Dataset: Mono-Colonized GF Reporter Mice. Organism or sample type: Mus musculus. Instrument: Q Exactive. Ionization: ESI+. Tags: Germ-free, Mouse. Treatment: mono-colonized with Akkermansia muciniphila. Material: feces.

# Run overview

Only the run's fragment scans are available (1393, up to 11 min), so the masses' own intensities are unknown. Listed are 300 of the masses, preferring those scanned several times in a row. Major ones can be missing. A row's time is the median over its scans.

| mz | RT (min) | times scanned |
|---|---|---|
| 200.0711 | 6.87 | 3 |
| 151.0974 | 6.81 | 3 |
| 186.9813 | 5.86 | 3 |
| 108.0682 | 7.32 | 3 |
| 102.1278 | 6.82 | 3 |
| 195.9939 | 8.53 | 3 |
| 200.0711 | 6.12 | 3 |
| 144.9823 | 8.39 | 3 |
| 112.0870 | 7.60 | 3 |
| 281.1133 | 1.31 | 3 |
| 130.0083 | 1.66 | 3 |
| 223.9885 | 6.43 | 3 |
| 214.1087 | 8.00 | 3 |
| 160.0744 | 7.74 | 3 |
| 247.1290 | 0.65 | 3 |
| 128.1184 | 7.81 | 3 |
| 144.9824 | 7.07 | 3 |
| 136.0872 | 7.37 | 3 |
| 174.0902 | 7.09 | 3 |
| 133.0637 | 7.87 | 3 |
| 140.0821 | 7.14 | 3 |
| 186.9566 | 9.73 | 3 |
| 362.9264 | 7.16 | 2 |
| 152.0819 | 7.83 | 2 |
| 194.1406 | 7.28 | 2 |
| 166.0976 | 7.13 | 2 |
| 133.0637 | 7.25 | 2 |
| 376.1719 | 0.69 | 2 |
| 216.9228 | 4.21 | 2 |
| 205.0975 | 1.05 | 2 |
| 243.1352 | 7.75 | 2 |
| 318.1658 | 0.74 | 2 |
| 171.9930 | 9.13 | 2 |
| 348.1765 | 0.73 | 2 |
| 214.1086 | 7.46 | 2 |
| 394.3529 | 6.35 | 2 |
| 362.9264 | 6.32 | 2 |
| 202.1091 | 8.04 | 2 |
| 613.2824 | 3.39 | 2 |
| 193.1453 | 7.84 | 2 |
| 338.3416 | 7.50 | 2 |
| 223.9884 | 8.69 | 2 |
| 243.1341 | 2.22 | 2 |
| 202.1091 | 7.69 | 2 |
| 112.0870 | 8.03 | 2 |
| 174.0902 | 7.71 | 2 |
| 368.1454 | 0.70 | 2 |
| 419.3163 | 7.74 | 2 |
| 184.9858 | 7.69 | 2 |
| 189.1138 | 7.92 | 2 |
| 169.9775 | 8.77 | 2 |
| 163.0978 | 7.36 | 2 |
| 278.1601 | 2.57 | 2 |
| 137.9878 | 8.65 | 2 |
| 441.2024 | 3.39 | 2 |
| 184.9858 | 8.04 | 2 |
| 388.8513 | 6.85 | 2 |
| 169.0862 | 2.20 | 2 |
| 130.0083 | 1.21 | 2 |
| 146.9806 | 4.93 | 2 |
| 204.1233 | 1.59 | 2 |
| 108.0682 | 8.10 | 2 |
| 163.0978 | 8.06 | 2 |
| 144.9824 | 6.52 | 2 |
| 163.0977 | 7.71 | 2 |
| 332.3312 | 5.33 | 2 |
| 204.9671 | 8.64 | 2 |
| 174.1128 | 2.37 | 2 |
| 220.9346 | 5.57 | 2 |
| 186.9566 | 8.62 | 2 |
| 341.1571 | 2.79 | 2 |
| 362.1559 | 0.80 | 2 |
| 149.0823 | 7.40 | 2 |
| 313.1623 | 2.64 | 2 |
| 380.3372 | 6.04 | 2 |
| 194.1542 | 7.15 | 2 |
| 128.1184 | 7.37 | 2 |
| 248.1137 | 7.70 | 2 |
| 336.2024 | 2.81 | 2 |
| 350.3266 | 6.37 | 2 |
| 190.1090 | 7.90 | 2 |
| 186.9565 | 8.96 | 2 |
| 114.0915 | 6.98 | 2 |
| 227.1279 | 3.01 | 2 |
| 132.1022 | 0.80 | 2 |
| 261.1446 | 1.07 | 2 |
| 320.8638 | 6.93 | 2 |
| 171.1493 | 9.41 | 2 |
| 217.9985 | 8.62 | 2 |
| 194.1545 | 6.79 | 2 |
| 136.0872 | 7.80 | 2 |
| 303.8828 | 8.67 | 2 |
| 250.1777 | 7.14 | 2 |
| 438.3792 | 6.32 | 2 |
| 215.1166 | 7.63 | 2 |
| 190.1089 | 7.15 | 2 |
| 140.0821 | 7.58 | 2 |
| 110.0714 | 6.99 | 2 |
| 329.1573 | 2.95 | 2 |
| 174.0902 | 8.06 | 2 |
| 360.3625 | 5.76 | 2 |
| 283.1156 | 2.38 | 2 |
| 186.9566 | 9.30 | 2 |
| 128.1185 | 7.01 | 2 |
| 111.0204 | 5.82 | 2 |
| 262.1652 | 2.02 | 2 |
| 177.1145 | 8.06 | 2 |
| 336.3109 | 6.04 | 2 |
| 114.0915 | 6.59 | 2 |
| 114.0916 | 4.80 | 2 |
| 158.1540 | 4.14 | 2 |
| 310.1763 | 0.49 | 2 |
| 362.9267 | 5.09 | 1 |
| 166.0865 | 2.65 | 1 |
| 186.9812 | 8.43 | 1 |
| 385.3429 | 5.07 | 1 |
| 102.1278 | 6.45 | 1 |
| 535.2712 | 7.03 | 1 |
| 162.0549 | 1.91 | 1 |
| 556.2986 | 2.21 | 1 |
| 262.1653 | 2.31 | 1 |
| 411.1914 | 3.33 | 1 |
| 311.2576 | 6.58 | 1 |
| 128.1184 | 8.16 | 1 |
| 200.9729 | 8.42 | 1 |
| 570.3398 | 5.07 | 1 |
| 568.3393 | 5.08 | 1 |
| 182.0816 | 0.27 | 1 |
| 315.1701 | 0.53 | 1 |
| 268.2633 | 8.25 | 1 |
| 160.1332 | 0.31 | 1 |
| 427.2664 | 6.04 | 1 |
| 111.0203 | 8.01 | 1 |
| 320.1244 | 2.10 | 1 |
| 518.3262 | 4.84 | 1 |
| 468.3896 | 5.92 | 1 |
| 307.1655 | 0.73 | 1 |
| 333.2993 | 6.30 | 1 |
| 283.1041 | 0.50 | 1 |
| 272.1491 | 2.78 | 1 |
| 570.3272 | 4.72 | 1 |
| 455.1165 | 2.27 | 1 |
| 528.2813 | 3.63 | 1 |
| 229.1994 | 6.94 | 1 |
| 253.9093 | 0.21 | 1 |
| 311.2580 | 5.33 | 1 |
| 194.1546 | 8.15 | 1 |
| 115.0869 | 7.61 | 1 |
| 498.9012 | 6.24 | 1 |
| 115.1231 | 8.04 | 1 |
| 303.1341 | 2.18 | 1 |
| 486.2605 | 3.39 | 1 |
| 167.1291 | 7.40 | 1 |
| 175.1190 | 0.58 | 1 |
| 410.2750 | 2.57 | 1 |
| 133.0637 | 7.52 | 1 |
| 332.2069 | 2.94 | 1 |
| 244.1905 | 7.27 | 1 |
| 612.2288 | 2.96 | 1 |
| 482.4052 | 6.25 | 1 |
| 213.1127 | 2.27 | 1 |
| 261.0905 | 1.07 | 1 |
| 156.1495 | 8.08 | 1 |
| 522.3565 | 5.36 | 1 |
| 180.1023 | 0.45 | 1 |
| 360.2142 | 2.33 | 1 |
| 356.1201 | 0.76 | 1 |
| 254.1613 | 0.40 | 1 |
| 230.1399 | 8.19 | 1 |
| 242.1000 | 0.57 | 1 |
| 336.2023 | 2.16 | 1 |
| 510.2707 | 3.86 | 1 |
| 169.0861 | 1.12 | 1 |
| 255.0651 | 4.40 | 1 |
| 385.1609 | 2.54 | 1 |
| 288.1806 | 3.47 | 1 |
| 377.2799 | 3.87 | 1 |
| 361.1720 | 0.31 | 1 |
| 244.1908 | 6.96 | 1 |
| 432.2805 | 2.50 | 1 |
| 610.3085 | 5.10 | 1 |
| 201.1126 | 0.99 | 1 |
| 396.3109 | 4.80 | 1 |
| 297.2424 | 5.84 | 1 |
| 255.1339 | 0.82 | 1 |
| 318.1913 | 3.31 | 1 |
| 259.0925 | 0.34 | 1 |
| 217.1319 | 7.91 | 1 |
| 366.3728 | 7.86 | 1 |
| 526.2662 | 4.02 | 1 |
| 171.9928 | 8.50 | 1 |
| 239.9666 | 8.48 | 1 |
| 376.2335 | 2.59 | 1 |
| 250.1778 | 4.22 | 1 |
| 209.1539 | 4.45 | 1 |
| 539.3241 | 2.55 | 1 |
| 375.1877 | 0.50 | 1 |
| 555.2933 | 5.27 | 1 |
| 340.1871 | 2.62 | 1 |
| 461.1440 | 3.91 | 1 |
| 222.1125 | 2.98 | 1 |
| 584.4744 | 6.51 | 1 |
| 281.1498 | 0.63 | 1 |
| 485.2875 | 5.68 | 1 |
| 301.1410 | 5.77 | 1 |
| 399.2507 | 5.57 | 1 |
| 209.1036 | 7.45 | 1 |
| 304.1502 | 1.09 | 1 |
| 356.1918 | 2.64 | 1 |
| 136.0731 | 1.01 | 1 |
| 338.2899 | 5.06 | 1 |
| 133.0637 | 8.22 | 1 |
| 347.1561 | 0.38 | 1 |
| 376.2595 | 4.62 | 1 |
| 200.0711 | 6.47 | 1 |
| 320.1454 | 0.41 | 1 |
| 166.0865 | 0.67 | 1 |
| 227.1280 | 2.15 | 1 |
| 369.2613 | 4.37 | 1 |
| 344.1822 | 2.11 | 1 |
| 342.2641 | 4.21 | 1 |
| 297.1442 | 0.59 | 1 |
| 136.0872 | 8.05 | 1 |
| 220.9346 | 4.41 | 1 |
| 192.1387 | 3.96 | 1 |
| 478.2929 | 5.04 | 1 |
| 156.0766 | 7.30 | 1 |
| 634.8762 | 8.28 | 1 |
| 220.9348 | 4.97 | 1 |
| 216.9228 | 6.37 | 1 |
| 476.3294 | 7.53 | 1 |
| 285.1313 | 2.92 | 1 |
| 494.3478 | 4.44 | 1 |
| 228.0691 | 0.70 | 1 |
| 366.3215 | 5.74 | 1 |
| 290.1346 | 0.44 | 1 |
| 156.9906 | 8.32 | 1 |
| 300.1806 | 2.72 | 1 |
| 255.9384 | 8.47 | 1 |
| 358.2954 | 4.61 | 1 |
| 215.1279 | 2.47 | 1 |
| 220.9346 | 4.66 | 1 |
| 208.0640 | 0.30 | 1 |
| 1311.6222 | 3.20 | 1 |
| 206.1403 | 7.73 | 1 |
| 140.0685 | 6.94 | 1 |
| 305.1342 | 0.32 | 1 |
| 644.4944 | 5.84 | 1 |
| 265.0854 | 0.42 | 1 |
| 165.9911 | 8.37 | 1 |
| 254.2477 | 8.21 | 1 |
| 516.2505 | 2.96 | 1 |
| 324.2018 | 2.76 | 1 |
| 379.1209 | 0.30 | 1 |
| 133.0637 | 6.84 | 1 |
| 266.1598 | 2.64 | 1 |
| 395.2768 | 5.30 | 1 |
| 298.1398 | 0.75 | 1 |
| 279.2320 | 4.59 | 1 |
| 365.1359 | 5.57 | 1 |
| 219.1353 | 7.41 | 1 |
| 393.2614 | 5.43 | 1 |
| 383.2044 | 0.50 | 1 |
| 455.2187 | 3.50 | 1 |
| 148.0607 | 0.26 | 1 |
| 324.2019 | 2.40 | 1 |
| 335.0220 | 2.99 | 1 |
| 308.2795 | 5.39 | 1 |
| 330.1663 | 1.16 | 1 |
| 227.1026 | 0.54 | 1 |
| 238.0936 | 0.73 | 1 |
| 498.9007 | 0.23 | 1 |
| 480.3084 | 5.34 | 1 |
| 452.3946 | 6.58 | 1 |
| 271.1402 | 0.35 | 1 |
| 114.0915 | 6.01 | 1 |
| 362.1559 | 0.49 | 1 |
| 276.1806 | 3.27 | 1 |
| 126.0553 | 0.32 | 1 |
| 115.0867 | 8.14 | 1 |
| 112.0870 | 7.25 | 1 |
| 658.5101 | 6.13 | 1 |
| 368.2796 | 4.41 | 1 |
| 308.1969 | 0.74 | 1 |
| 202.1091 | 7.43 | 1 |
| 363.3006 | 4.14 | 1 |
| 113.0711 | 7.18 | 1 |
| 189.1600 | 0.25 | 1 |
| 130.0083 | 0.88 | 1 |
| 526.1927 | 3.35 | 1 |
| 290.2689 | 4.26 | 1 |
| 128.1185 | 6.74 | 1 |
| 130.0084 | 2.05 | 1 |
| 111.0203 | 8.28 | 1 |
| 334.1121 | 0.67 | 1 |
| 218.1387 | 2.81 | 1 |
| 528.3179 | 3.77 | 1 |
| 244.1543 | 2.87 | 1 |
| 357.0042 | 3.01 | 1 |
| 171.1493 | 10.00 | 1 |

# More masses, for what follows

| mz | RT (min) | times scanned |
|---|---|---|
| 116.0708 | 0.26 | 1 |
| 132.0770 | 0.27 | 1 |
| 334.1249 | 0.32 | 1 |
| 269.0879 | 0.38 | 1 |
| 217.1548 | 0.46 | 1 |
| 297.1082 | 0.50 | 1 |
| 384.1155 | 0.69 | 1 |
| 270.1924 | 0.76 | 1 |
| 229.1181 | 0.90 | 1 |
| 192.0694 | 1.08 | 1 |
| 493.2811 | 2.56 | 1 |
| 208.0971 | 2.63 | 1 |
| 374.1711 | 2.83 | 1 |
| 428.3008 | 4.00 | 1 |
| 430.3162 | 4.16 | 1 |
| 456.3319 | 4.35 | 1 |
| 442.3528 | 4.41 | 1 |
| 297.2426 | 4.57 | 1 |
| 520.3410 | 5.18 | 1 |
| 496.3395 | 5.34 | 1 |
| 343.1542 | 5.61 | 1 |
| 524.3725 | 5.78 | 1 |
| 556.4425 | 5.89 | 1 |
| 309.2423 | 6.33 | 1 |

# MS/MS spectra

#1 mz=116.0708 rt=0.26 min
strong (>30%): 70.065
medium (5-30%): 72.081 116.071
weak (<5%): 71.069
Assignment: Tentatively Proline, O=C(O)C1CCCN1 or a related isomer (C5H9NO2, [M+H]+). Likely class: Carboxylic acids and derivatives.
Candidates for C5H9NO2 [M+H]+, with the chance of each:
- Proline, O=C(O)C1CCCN1 (0.44)
- not listed (0.56)
Peak formulas, by exact mass:
- 70.065 C4H8N+ (CH2O2 lost)
- 72.081 C4H10N+ (CO2 lost)
- 116.071 precursor

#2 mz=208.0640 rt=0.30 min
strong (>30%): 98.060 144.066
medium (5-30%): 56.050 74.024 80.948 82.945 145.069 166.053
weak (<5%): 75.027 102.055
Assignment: Tentatively N-Acetylmethionine sulfoxide, CC(=O)NC(CCS(C)=O)C(=O)O (C7H13NO4S, [M+H]+). Likely class: Carboxylic acids and derivatives.
Candidates for C7H13NO4S [M+H]+, with the chance of each:
- N-Acetylmethionine sulfoxide, CC(=O)NC(CCS(C)=O)C(=O)O (0.66)
- not listed (0.34)
Peak formulas, by exact mass:
- 56.050 C3H6N+ (C4H8O4S lost)
- 74.024 C2H4NO2+ (C5H10O2S lost)
- 98.060 C5H8NO+ (C2H6O3S lost)
- 144.066 C6H10NO3+ (CH4OS lost)
- 166.053 C5H12NO3S+ (C2H2O lost)

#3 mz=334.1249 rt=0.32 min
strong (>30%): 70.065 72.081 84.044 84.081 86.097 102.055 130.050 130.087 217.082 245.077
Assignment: Tentatively Asp-Ala-Glu, CC(NC(=O)C(N)CC(=O)O)C(=O)NC(CCC(=O)O)C(=O)O or a related isomer (C12H19N3O8, [M+H]+).
Peak formulas, by exact mass:
- 70.065 C4H8N+
- 72.081 C4H10N+
- 84.044 C4H6NO+
- 84.081 C5H10N+
- 86.097 C5H12N+
- 102.055 C4H8NO2+
- 130.050 C5H8NO3+
- 130.087 C6H12NO2+
- 217.082 C8H13N2O5+ (C4H7NO3 lost)
- 245.077 C9H13N2O6+ (C3H7NO2 lost)

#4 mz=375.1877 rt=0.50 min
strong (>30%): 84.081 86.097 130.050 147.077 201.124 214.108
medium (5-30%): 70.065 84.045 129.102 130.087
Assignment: Tentatively Leu-Asp-Gln, CC(C)CC(N)C(=O)NC(CC(=O)O)C(=O)NC(CCC(N)=O)C(=O)O or a related isomer (C15H26N4O7, [M+H]+).
Peak formulas, by exact mass:
- 70.065 C4H8N+
- 84.045 C4H6NO+
- 84.081 C5H10N+
- 86.097 C5H12N+
- 129.102 C6H13N2O+
- 130.050 C5H8NO3+
- 130.087 C6H12NO2+
- 147.077 C5H11N2O3+
- 201.124 C9H17N2O3+ (C6H10N2O4 lost)
- 214.108 C10H16NO4+ (C5H11N3O3 lost)

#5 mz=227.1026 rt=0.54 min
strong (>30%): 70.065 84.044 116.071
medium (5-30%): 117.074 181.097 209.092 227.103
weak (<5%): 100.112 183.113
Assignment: Neutral formula C10H14N2O4 ([M+H]+); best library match PyroGlu-Pro, SMILES C1(C(=O)O)CCCN1C(=O)C1CCC(=O)N1. Class: Organic acids and derivatives / Carboxylic acids and derivatives.
Peak formulas, by exact mass:
- 70.065 C4H8N+ pyrrolinium (proline/pyrrolidine immonium)
- 84.044 C4H6NO+ from *C1CCC(=O)N1
- 116.071 C5H10NO2+ (C5H5NO2 lost)
- 181.097 C9H13N2O2+ (CH2O2 lost)
- 183.113 C9H15N2O2+ (CO2 lost)
- 209.092 C10H13N2O3+ (H2O lost)
- 227.103 precursor

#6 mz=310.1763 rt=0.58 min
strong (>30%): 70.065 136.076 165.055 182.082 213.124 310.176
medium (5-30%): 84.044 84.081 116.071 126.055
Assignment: Likely Pro-Pro-Pro, O=C(O)C1CCCN1C(=O)C1CCCN1C(=O)C1CCCN1 or a close isomer (C15H23N3O4, [M+H]+). Likely class: Polypeptides.
Peak formulas, by exact mass:
- 70.065 C4H8N+
- 84.044 C4H6NO+
- 84.081 C5H10N+
- 116.071 C5H10NO2+ (C10H14N2O2 lost)
- 126.055 C6H8NO2+ (C9H16N2O2 lost)
- 136.076 C8H10NO+ (C7H14N2O3 lost)
- 165.055 C9H9O3+ (C6H15N3O lost)
- 182.082 C9H12NO3+ (C6H12N2O lost)
- 213.124 C10H17N2O3+ (C5H7NO lost)
- 310.176 precursor

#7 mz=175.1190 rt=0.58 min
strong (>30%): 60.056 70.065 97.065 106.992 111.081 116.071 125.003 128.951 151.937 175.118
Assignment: Tentatively Arginine, NC(N)=NCCCC(N)C(=O)O (C6H14N4O2, [M+H]+). Much of the strong signal is not assigned to this ion.

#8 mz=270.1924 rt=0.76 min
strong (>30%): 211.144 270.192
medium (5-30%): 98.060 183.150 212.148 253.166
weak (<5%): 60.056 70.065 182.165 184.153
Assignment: Tentatively cyclo(L-Leu-Arg), CC(C)CC1NC(=O)C(CCCNC(=N)N)NC1=O or a related isomer (C12H23N5O2, [M+H]+). Likely class: Carboxylic acids and derivatives.
Candidates for C12H23N5O2 [M+H]+, with the chance of each:
- cyclo(L-Leu-Arg), CC(C)CC1NC(=O)C(CCCNC(=N)N)NC1=O (0.36)
- CCC(C)C1NC(=O)C(CCCNC(=N)N)NC1=O (in silico) (0.08)
- not listed (0.56)
Peak formulas, by exact mass:
- 98.060 C5H8NO+ (C7H16N4O lost)
- 182.165 C10H20N3+ (C2H4N2O2 lost)
- 183.150 C10H19N2O+ (C2H5N3O lost)
- 211.144 C11H19N2O2+ (CH5N3 lost)
- 253.166 C12H21N4O2+ (NH3 lost)
- 270.192 precursor

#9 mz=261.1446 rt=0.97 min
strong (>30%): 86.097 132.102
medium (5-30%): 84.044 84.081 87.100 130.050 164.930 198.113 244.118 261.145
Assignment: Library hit: gamma-Glutamylleucine; C11H20N2O5; [M+H]+; CC(C)CC(N=C(O)CCC(N)C(=O)O)C(=O)O. No standard was run, so an isomer is possible. Compound class: Organic acids and derivatives / Carboxylic acids and derivatives.
Peak formulas, by exact mass:
- 84.044 C4H6NO+ (C7H15NO4 lost)
- 86.097 C5H12N+ (C6H9NO5 lost)
- 130.050 C5H8NO3+ (C6H13NO2 lost)
- 132.102 C6H14NO2+ (C5H7NO3 lost)
- 198.113 C10H16NO3+ (CH5NO2 lost)
- 244.118 C11H18NO5+ (NH3 lost)
- 261.145 precursor

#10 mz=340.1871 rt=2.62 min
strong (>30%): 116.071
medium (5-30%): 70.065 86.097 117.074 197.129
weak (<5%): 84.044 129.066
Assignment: Tentatively CCC(C)C(NC(=O)C1CCC(=O)N1)C(=O)N1CCCC1C(=O)O or a related isomer (C16H25N3O5, [M+H]+).
Peak formulas, by exact mass:
- 70.065 C4H8N+
- 86.097 C5H12N+
- 116.071 C5H10NO2+
- 129.066 C5H9N2O2+
- 197.129 C10H17N2O2+ (C6H9NO3 lost)

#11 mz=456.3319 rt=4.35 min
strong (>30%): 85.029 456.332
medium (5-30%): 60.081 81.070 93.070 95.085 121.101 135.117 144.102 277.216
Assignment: CAR 18:2;O2, C25H45NO6, [M+H]+; acylcarnitine by its class-specific fragments. The places of the oxygens and of any double bond are not determined.
Peak formulas, by exact mass:
- 60.081 C3H10N+
- 81.070 C6H9+
- 85.029 C4H5O2+
- 93.070 C7H9+
- 95.085 C7H11+
- 121.101 C9H13+
- 135.117 C10H15+
- 144.102 C7H14NO2+
- 277.216 C18H29O2+ (C7H17NO4 lost)
- 456.332 precursor

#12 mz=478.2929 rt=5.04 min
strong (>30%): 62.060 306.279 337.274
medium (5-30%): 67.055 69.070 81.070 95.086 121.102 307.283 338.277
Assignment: Level 3: LPE 18:2 | C23H44NO7P | [M+H]+.
Peak formulas, by exact mass:
- 62.060 C2H8NO+
- 67.055 C5H7+
- 69.070 C5H9+
- 81.070 C6H9+
- 95.086 C7H11+
- 121.102 C9H13+
- 306.279 C20H36NO+ (C3H9O6P lost)
- 337.274 C21H37O3+ (C2H8NO4P lost)

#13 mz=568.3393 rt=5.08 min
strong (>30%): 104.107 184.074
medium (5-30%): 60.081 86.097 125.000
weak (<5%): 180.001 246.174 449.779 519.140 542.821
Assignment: LPC 22:6, C30H50NO7P, [M+H]+; lysophosphatidylcholine by its class-specific fragments.
Peak formulas, by exact mass:
- 60.081 C3H10N+
- 86.097 C5H12N+
- 104.107 C5H14NO+
- 125.000 C2H6O4P+
- 184.074 C5H15NO4P+

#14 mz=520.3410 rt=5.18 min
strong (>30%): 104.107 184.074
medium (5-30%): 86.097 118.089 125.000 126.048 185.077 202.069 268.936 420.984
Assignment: LPC 18:2, C26H50NO7P, [M+H]+; lysophosphatidylcholine by its class-specific fragments.
Peak formulas, by exact mass:
- 86.097 C5H12N+
- 104.107 C5H14NO+
- 125.000 C2H6O4P+
- 184.074 C5H15NO4P+

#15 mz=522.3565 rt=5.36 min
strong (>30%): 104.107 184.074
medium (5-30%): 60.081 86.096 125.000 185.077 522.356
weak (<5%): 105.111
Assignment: lysophosphatidylcholine; LPC 18:1; C26H52NO7P; [M+H]+. The chain is known only by its carbons and double bonds.
Peak formulas, by exact mass:
- 60.081 C3H10N+
- 86.096 C5H12N+
- 104.107 C5H14NO+
- 125.000 C2H6O4P+
- 184.074 C5H15NO4P+
- 522.356 precursor

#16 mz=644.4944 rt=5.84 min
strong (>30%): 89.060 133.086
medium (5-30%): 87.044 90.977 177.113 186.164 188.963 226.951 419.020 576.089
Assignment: Tentatively CCCCCCCCCCCCOCCOCCOCCOCCOCCOCCOCCOCCOCCOCCO or a related isomer (C32H66O11, [M+NH4]+). Likely class: Organooxygen compounds.
Peak formulas, by exact mass:
- 87.044 C4H7O2+
- 89.060 C4H9O2+
- 133.086 C6H13O3+
- 177.113 C8H17O4+

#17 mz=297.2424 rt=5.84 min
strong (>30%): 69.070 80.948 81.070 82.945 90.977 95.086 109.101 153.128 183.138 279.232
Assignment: Tentatively the lipid FA 18:2;O (C18H32O3, [M+H]+).
Peak formulas, by exact mass:
- 69.070 C5H9+
- 81.070 C6H9+
- 95.086 C7H11+
- 109.101 C8H13+ (C10H20O3 lost)
- 153.128 C10H17O+ (C8H16O2 lost)
- 183.138 C11H19O2+ (C7H14O lost)
- 279.232 C18H31O2+ (H2O lost)

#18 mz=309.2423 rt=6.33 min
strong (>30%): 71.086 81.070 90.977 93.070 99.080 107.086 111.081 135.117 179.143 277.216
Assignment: Tentatively the lipid FA 18:3;O methyl ester (C19H32O3, [M+H]+).
Peak formulas, by exact mass:
- 71.086 C5H11+
- 81.070 C6H9+
- 93.070 C7H9+
- 99.080 C6H11O+
- 107.086 C8H11+
- 111.081 C7H11O+ (C12H22O2 lost)
- 135.117 C10H15+ (C9H18O3 lost)
- 179.143 C12H19O+ (C7H14O2 lost)
- 277.216 C18H29O2+ (CH4O lost)

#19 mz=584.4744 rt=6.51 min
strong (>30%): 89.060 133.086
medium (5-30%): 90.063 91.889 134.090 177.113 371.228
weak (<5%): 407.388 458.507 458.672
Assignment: Tentatively CCCCCCCCCCCCCCOCCOCCOCCOCCOCCOCCOCCOCCO or a related isomer (C30H62O9, [M+NH4]+). Likely class: Organooxygen compounds.
Peak formulas, by exact mass:
- 89.060 C4H9O2+
- 133.086 C6H13O3+
- 177.113 C8H17O4+
- 371.228 C16H35O9+

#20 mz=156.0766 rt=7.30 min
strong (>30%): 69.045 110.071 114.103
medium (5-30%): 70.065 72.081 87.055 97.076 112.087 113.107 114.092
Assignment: Tentatively histidine, NC(Cc1c[nH]cn1)C(=O)O (C6H9N3O2, [M+H]+).
Candidates for C6H9N3O2 [M+H]+, with the chance of each:
- histidine, NC(Cc1c[nH]cn1)C(=O)O (0.63)
- not listed (0.37)
Peak formulas, by exact mass:
- 69.045 C3H5N2+ (C3H5NO2 lost)
- 70.065 C4H8N+ (C2H2N2O2 lost)
- 72.081 C4H10N+ (C2N2O2 lost)
- 87.055 C3H7N2O+ (C3H3NO lost)
- 97.076 C5H9N2+ (CHNO2 lost)
- 110.071 C5H8N3+ (CH2O2 lost)
- 112.087 C5H10N3+ (CO2 lost)

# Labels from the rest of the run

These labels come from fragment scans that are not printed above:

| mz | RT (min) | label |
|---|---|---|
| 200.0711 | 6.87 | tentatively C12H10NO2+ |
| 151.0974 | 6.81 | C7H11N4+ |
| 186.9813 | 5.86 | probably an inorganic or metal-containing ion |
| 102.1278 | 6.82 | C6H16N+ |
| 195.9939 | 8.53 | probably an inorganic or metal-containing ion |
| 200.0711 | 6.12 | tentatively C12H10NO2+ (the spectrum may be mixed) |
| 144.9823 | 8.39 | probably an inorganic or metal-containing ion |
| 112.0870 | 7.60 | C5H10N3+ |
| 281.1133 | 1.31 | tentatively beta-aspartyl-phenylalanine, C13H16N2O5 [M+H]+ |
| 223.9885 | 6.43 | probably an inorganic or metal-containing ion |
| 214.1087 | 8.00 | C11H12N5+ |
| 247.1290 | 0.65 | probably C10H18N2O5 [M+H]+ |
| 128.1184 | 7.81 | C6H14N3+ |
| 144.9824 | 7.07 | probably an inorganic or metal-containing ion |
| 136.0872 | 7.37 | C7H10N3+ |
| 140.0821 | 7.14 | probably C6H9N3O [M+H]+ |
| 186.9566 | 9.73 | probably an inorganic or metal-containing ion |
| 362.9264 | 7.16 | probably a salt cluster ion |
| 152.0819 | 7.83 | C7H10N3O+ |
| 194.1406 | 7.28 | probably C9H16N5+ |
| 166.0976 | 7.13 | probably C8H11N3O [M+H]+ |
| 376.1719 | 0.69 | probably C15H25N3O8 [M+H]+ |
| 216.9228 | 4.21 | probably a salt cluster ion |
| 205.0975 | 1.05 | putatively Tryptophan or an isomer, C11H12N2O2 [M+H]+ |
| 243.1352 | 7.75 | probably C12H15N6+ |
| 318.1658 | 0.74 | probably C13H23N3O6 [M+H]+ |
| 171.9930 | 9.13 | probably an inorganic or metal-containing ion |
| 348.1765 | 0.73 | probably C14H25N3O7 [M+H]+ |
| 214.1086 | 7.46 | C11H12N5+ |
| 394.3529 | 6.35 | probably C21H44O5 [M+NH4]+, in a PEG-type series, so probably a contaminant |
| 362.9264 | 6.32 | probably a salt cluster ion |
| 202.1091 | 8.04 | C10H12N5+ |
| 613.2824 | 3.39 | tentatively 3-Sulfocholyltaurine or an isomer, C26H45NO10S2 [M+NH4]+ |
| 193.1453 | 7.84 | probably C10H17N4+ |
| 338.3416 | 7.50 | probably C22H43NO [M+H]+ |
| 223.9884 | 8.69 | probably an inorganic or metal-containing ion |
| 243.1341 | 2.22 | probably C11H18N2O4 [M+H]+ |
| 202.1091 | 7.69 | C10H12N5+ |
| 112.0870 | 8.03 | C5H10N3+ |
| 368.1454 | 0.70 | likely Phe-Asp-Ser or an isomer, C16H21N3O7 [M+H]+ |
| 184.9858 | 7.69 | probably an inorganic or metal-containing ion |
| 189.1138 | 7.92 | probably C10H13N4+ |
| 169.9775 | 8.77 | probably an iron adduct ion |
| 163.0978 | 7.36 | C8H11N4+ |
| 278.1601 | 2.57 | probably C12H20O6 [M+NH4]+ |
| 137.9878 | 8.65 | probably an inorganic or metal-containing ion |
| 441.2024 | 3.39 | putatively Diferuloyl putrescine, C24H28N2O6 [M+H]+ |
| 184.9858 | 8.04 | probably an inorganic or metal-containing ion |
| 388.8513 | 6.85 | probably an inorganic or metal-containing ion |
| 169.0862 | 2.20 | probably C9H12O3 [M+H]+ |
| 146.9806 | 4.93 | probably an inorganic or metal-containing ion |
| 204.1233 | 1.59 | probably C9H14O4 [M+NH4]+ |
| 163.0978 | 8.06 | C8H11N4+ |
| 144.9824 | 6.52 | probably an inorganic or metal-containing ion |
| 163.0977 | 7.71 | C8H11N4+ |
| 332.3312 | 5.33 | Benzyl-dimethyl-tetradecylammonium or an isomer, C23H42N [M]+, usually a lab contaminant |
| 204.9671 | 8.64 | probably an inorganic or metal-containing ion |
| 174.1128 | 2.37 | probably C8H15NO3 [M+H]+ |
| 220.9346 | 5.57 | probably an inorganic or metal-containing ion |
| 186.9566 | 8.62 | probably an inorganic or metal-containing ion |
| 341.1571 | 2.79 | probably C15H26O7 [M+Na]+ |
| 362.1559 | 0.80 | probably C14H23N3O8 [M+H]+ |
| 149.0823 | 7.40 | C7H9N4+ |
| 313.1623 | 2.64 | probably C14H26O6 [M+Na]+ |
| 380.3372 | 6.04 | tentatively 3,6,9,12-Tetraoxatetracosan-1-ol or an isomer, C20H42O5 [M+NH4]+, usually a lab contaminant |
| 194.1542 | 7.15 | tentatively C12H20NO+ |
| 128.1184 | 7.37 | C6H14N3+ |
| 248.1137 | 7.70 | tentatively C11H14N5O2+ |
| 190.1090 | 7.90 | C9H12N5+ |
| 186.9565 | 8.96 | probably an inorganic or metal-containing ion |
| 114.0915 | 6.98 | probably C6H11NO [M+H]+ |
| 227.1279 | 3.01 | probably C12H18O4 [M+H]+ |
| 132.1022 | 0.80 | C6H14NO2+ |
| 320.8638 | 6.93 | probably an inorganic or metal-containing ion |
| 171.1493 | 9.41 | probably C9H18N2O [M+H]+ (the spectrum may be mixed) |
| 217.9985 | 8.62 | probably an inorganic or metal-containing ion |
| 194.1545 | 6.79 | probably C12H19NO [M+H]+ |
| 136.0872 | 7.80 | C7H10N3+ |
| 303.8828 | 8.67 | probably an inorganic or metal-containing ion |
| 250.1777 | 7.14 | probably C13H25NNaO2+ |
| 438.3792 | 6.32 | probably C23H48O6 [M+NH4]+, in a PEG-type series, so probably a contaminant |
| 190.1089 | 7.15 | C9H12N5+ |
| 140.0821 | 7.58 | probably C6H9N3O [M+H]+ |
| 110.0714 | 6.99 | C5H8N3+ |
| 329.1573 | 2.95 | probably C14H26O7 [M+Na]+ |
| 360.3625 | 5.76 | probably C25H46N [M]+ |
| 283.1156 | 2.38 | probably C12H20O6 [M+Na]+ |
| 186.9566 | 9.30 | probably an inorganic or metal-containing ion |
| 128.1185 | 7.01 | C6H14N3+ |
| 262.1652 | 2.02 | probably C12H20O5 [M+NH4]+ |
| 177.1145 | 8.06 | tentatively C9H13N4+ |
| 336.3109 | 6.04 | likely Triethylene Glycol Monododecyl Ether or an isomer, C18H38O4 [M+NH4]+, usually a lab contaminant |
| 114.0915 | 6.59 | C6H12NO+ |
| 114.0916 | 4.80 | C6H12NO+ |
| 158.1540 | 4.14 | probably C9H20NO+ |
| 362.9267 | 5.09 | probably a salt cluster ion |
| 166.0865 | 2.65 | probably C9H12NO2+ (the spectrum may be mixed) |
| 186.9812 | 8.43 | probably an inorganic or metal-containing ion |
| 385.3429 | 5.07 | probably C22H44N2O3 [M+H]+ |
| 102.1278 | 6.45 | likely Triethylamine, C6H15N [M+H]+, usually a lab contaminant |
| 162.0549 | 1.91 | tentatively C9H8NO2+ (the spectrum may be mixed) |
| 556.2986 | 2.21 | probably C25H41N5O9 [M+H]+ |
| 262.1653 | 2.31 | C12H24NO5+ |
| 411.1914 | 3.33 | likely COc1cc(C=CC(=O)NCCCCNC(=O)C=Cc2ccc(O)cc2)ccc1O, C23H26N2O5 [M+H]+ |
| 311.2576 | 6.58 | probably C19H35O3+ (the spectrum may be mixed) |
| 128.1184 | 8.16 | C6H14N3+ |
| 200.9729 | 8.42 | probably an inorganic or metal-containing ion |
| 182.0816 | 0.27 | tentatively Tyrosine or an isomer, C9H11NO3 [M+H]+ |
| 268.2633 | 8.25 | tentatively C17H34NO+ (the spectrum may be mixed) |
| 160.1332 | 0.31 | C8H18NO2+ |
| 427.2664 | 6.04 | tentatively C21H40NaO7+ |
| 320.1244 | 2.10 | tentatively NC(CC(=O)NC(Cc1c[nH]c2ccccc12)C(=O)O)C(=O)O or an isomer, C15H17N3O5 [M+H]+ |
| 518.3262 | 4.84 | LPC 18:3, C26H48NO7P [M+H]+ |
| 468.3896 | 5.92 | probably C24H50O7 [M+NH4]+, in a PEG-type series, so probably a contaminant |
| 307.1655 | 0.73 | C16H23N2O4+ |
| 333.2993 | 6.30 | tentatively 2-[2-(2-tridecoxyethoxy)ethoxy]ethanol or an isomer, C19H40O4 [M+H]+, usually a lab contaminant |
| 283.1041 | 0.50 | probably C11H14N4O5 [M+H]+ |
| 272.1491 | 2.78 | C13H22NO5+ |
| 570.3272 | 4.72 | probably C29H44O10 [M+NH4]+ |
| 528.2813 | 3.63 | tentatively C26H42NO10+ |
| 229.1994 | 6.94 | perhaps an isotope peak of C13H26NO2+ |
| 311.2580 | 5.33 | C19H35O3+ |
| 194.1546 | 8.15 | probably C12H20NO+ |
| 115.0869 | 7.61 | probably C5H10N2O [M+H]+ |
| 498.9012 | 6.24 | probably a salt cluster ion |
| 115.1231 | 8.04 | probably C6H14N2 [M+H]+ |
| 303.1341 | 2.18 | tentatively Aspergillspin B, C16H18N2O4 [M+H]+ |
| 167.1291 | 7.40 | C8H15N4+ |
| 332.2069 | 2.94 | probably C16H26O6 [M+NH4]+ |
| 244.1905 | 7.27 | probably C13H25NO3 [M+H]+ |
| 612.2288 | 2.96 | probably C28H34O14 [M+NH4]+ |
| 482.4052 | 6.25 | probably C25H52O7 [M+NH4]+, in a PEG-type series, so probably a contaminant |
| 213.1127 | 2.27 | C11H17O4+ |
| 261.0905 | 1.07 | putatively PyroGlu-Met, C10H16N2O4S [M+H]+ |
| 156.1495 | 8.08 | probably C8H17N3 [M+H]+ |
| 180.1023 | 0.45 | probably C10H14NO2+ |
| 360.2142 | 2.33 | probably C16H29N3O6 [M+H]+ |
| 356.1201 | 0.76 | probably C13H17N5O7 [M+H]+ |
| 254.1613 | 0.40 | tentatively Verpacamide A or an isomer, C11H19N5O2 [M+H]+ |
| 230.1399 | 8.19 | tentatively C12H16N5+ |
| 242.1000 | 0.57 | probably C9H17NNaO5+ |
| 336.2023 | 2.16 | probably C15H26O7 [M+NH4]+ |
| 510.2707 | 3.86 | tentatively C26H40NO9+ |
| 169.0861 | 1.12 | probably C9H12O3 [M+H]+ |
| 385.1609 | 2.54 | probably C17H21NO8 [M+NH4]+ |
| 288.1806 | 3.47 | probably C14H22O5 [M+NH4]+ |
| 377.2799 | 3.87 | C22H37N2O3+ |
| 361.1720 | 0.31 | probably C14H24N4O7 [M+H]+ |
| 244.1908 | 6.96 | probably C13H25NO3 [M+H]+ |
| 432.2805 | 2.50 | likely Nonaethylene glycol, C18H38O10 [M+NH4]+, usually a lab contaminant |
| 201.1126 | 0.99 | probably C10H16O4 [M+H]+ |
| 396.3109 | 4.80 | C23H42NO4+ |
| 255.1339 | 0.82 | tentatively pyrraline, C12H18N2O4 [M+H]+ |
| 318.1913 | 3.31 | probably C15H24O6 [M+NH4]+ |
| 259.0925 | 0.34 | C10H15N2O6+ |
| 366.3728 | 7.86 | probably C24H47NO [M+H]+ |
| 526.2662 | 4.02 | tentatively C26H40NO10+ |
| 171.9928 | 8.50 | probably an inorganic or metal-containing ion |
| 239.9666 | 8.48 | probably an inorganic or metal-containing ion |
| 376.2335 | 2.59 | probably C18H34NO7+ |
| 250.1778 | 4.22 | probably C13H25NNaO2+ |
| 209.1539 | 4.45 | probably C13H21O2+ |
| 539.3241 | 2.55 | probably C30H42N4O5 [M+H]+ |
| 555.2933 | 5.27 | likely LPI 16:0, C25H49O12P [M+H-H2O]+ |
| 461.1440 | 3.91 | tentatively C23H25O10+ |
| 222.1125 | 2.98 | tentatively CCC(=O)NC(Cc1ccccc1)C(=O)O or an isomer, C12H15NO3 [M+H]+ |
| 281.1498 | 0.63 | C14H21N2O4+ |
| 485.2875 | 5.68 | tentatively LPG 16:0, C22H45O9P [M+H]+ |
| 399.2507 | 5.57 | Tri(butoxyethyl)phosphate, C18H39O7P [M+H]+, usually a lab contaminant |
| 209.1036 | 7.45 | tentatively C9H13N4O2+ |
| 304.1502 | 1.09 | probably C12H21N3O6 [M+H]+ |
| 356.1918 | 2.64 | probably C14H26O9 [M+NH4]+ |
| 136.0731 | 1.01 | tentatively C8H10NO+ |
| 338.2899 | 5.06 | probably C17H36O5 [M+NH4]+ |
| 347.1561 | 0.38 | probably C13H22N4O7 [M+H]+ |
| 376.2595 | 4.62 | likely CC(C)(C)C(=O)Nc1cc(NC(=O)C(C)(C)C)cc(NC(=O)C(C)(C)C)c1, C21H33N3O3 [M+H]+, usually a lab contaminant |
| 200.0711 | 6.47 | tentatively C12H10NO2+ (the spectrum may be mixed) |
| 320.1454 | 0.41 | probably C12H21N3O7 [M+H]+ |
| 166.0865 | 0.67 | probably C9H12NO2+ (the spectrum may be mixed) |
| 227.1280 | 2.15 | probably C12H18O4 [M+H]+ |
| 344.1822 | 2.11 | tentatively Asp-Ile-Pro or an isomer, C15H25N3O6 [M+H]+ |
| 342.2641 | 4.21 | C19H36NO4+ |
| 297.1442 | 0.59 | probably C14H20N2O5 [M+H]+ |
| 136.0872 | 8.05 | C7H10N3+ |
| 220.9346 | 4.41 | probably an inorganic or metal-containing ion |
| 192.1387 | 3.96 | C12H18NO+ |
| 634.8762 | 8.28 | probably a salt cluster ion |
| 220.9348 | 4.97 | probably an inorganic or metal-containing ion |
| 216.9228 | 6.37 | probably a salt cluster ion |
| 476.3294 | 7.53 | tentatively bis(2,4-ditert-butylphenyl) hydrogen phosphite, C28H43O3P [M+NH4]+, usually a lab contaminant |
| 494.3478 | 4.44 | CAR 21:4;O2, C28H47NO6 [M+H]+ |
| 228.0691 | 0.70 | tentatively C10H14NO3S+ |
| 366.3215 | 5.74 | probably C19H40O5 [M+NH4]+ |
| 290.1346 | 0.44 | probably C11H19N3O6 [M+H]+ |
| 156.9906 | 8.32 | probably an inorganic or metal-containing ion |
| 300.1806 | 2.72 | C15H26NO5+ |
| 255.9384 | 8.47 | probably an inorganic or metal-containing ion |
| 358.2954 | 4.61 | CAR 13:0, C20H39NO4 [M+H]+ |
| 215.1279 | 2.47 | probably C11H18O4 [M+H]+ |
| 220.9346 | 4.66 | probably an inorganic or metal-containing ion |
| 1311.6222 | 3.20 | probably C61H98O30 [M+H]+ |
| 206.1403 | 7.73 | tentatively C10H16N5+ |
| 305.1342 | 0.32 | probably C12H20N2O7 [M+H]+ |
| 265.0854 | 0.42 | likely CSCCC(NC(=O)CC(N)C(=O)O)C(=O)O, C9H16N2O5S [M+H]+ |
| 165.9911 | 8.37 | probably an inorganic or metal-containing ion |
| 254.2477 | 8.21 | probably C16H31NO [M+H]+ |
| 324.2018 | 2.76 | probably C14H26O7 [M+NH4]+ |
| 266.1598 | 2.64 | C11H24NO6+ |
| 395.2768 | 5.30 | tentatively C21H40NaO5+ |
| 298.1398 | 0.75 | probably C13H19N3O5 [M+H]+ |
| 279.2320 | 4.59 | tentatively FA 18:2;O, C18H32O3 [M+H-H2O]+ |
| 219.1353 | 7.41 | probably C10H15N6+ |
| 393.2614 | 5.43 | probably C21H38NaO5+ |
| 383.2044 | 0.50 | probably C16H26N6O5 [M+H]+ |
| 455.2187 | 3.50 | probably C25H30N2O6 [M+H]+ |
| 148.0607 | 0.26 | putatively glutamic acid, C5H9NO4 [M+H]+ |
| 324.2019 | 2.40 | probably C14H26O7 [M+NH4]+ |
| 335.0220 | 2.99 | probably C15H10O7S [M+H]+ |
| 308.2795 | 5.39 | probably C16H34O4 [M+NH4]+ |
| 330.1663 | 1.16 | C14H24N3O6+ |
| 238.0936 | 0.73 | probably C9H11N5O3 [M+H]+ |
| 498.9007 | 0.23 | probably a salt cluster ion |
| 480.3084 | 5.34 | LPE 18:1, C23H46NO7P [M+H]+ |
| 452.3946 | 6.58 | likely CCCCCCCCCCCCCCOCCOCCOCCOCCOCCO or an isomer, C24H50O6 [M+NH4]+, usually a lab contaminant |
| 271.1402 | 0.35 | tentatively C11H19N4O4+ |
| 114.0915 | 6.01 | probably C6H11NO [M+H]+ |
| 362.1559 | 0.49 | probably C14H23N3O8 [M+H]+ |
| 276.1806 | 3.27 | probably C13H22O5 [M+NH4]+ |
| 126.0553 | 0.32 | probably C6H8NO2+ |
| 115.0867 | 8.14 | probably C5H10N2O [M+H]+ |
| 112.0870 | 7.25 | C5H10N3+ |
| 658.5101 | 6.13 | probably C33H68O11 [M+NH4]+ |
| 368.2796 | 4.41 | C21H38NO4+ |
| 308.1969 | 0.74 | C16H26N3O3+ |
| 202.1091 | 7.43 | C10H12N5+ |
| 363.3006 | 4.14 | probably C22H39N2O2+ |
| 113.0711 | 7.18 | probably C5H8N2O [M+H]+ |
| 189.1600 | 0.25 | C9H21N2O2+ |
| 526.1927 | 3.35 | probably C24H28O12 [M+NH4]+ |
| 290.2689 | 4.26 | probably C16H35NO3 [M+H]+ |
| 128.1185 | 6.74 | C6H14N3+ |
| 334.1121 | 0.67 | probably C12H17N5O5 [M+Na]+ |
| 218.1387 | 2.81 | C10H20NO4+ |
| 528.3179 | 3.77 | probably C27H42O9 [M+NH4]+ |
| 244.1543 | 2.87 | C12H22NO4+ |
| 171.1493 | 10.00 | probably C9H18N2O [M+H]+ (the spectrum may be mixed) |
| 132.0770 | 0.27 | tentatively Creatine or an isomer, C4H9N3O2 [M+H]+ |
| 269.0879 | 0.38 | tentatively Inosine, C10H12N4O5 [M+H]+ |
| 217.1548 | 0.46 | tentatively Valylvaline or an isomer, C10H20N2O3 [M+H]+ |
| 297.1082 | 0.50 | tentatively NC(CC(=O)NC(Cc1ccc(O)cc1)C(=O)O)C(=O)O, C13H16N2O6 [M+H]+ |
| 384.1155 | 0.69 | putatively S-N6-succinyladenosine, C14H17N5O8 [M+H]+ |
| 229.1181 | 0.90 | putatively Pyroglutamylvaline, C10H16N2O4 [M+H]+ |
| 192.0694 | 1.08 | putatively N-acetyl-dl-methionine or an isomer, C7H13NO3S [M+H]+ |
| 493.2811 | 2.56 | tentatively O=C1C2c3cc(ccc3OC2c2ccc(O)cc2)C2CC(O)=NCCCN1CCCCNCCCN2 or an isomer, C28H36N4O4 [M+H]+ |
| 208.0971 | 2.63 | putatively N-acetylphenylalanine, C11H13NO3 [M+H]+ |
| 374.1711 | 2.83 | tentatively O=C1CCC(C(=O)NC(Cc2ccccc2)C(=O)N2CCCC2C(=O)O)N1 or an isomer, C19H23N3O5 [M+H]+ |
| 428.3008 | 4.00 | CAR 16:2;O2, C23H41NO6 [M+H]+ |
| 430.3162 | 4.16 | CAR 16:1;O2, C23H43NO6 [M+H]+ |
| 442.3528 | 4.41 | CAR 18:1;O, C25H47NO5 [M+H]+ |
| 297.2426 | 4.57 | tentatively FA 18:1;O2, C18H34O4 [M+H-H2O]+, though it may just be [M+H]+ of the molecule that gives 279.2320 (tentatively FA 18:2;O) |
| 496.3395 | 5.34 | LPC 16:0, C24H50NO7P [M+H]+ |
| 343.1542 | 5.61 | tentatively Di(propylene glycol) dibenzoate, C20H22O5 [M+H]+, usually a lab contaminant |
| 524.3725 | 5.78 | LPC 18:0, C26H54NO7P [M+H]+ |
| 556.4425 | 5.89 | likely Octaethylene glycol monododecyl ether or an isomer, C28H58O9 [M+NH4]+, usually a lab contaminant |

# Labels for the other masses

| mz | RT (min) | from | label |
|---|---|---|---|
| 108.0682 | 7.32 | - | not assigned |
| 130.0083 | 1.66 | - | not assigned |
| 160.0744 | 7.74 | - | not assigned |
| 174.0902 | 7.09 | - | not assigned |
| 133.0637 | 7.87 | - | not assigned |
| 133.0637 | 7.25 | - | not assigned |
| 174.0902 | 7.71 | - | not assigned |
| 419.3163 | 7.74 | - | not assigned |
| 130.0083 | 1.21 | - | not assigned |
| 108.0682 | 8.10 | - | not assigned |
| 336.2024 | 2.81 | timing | probably [M+NH4]+ of the molecule that gives 341.1571 (C15H26O7) |
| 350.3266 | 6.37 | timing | probably [M+NH4]+ of the molecule that gives 333.2993 (tentatively 2-[2-(2-tridecoxyethoxy)ethoxy]ethanol or an isomer), usually a lab contaminant |
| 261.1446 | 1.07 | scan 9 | putatively gamma-Glutamylleucine or an isomer, C11H20N2O5 [M+H]+ |
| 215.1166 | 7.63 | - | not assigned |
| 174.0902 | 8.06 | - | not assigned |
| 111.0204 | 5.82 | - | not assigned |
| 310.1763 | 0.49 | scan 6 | likely Pro-Pro-Pro or an isomer, C15H23N3O4 [M+H]+ |
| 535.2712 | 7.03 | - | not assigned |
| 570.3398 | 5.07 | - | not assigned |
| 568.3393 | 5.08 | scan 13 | LPC 22:6, C30H50NO7P [M+H]+ |
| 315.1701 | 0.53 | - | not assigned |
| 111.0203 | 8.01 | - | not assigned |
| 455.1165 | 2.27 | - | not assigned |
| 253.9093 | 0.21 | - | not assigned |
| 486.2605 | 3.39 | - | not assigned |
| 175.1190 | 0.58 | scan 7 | tentatively Arginine, C6H14N4O2 [M+H]+ (the spectrum may be mixed) |
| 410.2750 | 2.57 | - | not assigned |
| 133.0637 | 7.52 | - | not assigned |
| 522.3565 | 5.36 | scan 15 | LPC 18:1, C26H52NO7P [M+H]+ |
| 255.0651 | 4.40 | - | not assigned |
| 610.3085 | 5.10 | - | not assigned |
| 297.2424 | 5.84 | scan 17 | tentatively FA 18:2;O, C18H32O3 [M+H]+ |
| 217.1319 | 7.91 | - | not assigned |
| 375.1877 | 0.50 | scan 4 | tentatively Leu-Asp-Gln or an isomer, C15H26N4O7 [M+H]+ |
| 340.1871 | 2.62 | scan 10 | tentatively CCC(C)C(NC(=O)C1CCC(=O)N1)C(=O)N1CCCC1C(=O)O or an isomer, C16H25N3O5 [M+H]+ |
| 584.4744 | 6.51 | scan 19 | tentatively CCCCCCCCCCCCCCOCCOCCOCCOCCOCCOCCOCCOCCO or an isomer, C30H62O9 [M+NH4]+, usually a lab contaminant |
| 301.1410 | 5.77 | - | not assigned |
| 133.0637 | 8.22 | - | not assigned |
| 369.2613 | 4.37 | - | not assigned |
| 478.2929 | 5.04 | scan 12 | LPE 18:2, C23H44NO7P [M+H]+ |
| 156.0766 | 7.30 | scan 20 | tentatively histidine, C6H9N3O2 [M+H]+ |
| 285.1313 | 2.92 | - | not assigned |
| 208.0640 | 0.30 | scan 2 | tentatively N-Acetylmethionine sulfoxide, C7H13NO4S [M+H]+ |
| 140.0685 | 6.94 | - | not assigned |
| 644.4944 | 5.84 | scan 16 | tentatively CCCCCCCCCCCCOCCOCCOCCOCCOCCOCCOCCOCCOCCOCCO or an isomer, C32H66O11 [M+NH4]+, usually a lab contaminant |
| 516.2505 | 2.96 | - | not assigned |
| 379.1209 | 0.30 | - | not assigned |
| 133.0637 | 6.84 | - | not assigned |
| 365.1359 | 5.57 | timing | probably [M+Na]+ of the molecule that gives 343.1542 (tentatively Di(propylene glycol) dibenzoate), usually a lab contaminant |
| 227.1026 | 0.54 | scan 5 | putatively PyroGlu-Pro, C10H14N2O4 [M+H]+ |
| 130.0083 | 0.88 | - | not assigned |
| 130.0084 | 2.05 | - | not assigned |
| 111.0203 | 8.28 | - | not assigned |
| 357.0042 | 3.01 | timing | probably [M+Na]+ of the molecule that gives 335.0220 (C15H10O7S) |
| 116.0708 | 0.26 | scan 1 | tentatively Proline or an isomer, C5H9NO2 [M+H]+ |
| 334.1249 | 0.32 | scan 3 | tentatively Asp-Ala-Glu or an isomer, C12H19N3O8 [M+H]+ |
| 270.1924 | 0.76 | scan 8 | tentatively cyclo(L-Leu-Arg) or an isomer, C12H23N5O2 [M+H]+ |
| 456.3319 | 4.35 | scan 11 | CAR 18:2;O2, C25H45NO6 [M+H]+ |
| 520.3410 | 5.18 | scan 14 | LPC 18:2, C26H50NO7P [M+H]+ |
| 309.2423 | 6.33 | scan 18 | tentatively FA 18:3;O methyl ester, C19H32O3 [M+H]+ |

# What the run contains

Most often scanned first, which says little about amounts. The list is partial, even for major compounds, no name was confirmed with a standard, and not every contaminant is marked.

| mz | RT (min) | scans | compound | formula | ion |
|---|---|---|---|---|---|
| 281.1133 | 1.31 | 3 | tentatively beta-aspartyl-phenylalanine | C13H16N2O5 | [M+H]+ |
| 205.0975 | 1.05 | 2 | putatively Tryptophan or an isomer | C11H12N2O2 | [M+H]+ |
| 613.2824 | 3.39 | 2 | tentatively 3-Sulfocholyltaurine or an isomer | C26H45NO10S2 | [M+NH4]+ |
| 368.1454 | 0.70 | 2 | likely Phe-Asp-Ser or an isomer | C16H21N3O7 | [M+H]+ |
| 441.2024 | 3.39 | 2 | putatively Diferuloyl putrescine | C24H28N2O6 | [M+H]+ |
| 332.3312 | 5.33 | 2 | Benzyl-dimethyl-tetradecylammonium or an isomer, usually a lab contaminant | C23H42N | [M]+ |
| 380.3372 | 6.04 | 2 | tentatively 3,6,9,12-Tetraoxatetracosan-1-ol or an isomer, usually a lab contaminant | C20H42O5 | [M+NH4]+ |
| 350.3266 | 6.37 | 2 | tentatively 2-[2-(2-tridecoxyethoxy)ethoxy]ethanol or an isomer, usually a lab contaminant | C19H40O4 | probably [M+NH4]+ |
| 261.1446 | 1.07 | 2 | putatively gamma-Glutamylleucine or an isomer | C11H20N2O5 | [M+H]+ |
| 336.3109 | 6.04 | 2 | likely Triethylene Glycol Monododecyl Ether or an isomer, usually a lab contaminant | C18H38O4 | [M+NH4]+ |
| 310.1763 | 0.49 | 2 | likely Pro-Pro-Pro or an isomer | C15H23N3O4 | [M+H]+ |
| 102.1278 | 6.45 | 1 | likely Triethylamine, usually a lab contaminant | C6H15N | [M+H]+ |
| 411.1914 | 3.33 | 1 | likely COc1cc(C=CC(=O)NCCCCNC(=O)C=Cc2ccc(O)cc2)ccc1O | C23H26N2O5 | [M+H]+ |
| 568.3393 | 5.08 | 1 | LPC 22:6 | C30H50NO7P | [M+H]+ |
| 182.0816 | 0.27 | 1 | tentatively Tyrosine or an isomer | C9H11NO3 | [M+H]+ |
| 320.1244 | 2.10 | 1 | tentatively NC(CC(=O)NC(Cc1c[nH]c2ccccc12)C(=O)O)C(=O)O or an isomer | C15H17N3O5 | [M+H]+ |
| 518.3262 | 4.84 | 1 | LPC 18:3 | C26H48NO7P | [M+H]+ |
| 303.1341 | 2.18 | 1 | tentatively Aspergillspin B | C16H18N2O4 | [M+H]+ |
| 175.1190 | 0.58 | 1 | tentatively Arginine (the spectrum may be mixed) | C6H14N4O2 | [M+H]+ |
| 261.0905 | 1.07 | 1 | putatively PyroGlu-Met | C10H16N2O4S | [M+H]+ |
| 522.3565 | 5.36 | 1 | LPC 18:1 | C26H52NO7P | [M+H]+ |
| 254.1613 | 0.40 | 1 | tentatively Verpacamide A or an isomer | C11H19N5O2 | [M+H]+ |
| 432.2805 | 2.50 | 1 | likely Nonaethylene glycol, usually a lab contaminant | C18H38O10 | [M+NH4]+ |
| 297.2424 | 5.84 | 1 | tentatively FA 18:2;O | C18H32O3 | [M+H]+ |
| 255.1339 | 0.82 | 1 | tentatively pyrraline | C12H18N2O4 | [M+H]+ |
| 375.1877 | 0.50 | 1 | tentatively Leu-Asp-Gln or an isomer | C15H26N4O7 | [M+H]+ |
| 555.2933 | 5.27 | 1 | likely LPI 16:0 | C25H49O12P | [M+H-H2O]+ |
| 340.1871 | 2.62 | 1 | tentatively CCC(C)C(NC(=O)C1CCC(=O)N1)C(=O)N1CCCC1C(=O)O or an isomer | C16H25N3O5 | [M+H]+ |
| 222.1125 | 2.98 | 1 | tentatively CCC(=O)NC(Cc1ccccc1)C(=O)O or an isomer | C12H15NO3 | [M+H]+ |
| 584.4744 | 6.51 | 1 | tentatively CCCCCCCCCCCCCCOCCOCCOCCOCCOCCOCCOCCOCCO or an isomer, usually a lab contaminant | C30H62O9 | [M+NH4]+ |
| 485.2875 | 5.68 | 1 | tentatively LPG 16:0 | C22H45O9P | [M+H]+ |
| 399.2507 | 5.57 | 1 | Tri(butoxyethyl)phosphate, usually a lab contaminant | C18H39O7P | [M+H]+ |
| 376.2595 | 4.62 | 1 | likely CC(C)(C)C(=O)Nc1cc(NC(=O)C(C)(C)C)cc(NC(=O)C(C)(C)C)c1, usually a lab contaminant | C21H33N3O3 | [M+H]+ |
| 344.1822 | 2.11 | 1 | tentatively Asp-Ile-Pro or an isomer | C15H25N3O6 | [M+H]+ |
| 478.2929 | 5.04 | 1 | LPE 18:2 | C23H44NO7P | [M+H]+ |
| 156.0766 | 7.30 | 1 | tentatively histidine | C6H9N3O2 | [M+H]+ |
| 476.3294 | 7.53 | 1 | tentatively bis(2,4-ditert-butylphenyl) hydrogen phosphite, usually a lab contaminant | C28H43O3P | [M+NH4]+ |
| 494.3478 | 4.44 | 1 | CAR 21:4;O2 | C28H47NO6 | [M+H]+ |
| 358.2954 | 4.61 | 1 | CAR 13:0 | C20H39NO4 | [M+H]+ |
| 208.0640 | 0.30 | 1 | tentatively N-Acetylmethionine sulfoxide | C7H13NO4S | [M+H]+ |
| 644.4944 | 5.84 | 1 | tentatively CCCCCCCCCCCCOCCOCCOCCOCCOCCOCCOCCOCCOCCOCCO or an isomer, usually a lab contaminant | C32H66O11 | [M+NH4]+ |
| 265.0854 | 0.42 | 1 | likely CSCCC(NC(=O)CC(N)C(=O)O)C(=O)O | C9H16N2O5S | [M+H]+ |
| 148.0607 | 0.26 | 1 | putatively glutamic acid | C5H9NO4 | [M+H]+ |
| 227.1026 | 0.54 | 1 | putatively PyroGlu-Pro | C10H14N2O4 | [M+H]+ |
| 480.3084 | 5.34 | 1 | LPE 18:1 | C23H46NO7P | [M+H]+ |
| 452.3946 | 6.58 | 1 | likely CCCCCCCCCCCCCCOCCOCCOCCOCCOCCO or an isomer, usually a lab contaminant | C24H50O6 | [M+NH4]+ |
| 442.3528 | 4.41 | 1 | CAR 18:1;O | C25H47NO5 | [M+H]+ |
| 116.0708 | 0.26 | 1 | tentatively Proline or an isomer | C5H9NO2 | [M+H]+ |
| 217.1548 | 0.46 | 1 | tentatively Valylvaline or an isomer | C10H20N2O3 | [M+H]+ |
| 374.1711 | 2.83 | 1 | tentatively O=C1CCC(C(=O)NC(Cc2ccccc2)C(=O)N2CCCC2C(=O)O)N1 or an isomer | C19H23N3O5 | [M+H]+ |
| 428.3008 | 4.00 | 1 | CAR 16:2;O2 | C23H41NO6 | [M+H]+ |
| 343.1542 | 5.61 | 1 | tentatively Di(propylene glycol) dibenzoate, usually a lab contaminant | C20H22O5 | [M+H]+ |
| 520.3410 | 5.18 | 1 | LPC 18:2 | C26H50NO7P | [M+H]+ |
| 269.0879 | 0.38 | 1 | tentatively Inosine | C10H12N4O5 | [M+H]+ |
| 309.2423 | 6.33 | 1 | tentatively FA 18:3;O methyl ester | C19H32O3 | [M+H]+ |
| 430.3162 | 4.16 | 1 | CAR 16:1;O2 | C23H43NO6 | [M+H]+ |
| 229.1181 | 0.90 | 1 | putatively Pyroglutamylvaline | C10H16N2O4 | [M+H]+ |
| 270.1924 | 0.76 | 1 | tentatively cyclo(L-Leu-Arg) or an isomer | C12H23N5O2 | [M+H]+ |
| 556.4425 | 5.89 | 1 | likely Octaethylene glycol monododecyl ether or an isomer, usually a lab contaminant | C28H58O9 | [M+NH4]+ |
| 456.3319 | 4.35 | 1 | CAR 18:2;O2 | C25H45NO6 | [M+H]+ |
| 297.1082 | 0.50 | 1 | tentatively NC(CC(=O)NC(Cc1ccc(O)cc1)C(=O)O)C(=O)O | C13H16N2O6 | [M+H]+ |
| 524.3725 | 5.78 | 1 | LPC 18:0 | C26H54NO7P | [M+H]+ |
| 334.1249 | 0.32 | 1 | tentatively Asp-Ala-Glu or an isomer | C12H19N3O8 | [M+H]+ |
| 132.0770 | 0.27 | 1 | tentatively Creatine or an isomer | C4H9N3O2 | [M+H]+ |
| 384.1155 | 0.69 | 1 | putatively S-N6-succinyladenosine | C14H17N5O8 | [M+H]+ |
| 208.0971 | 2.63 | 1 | putatively N-acetylphenylalanine | C11H13NO3 | [M+H]+ |
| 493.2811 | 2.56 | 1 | tentatively O=C1C2c3cc(ccc3OC2c2ccc(O)cc2)C2CC(O)=NCCCN1CCCCNCCCN2 or an isomer | C28H36N4O4 | [M+H]+ |
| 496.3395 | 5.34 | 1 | LPC 16:0 | C24H50NO7P | [M+H]+ |
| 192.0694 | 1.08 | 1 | putatively N-acetyl-dl-methionine or an isomer | C7H13NO3S | [M+H]+ |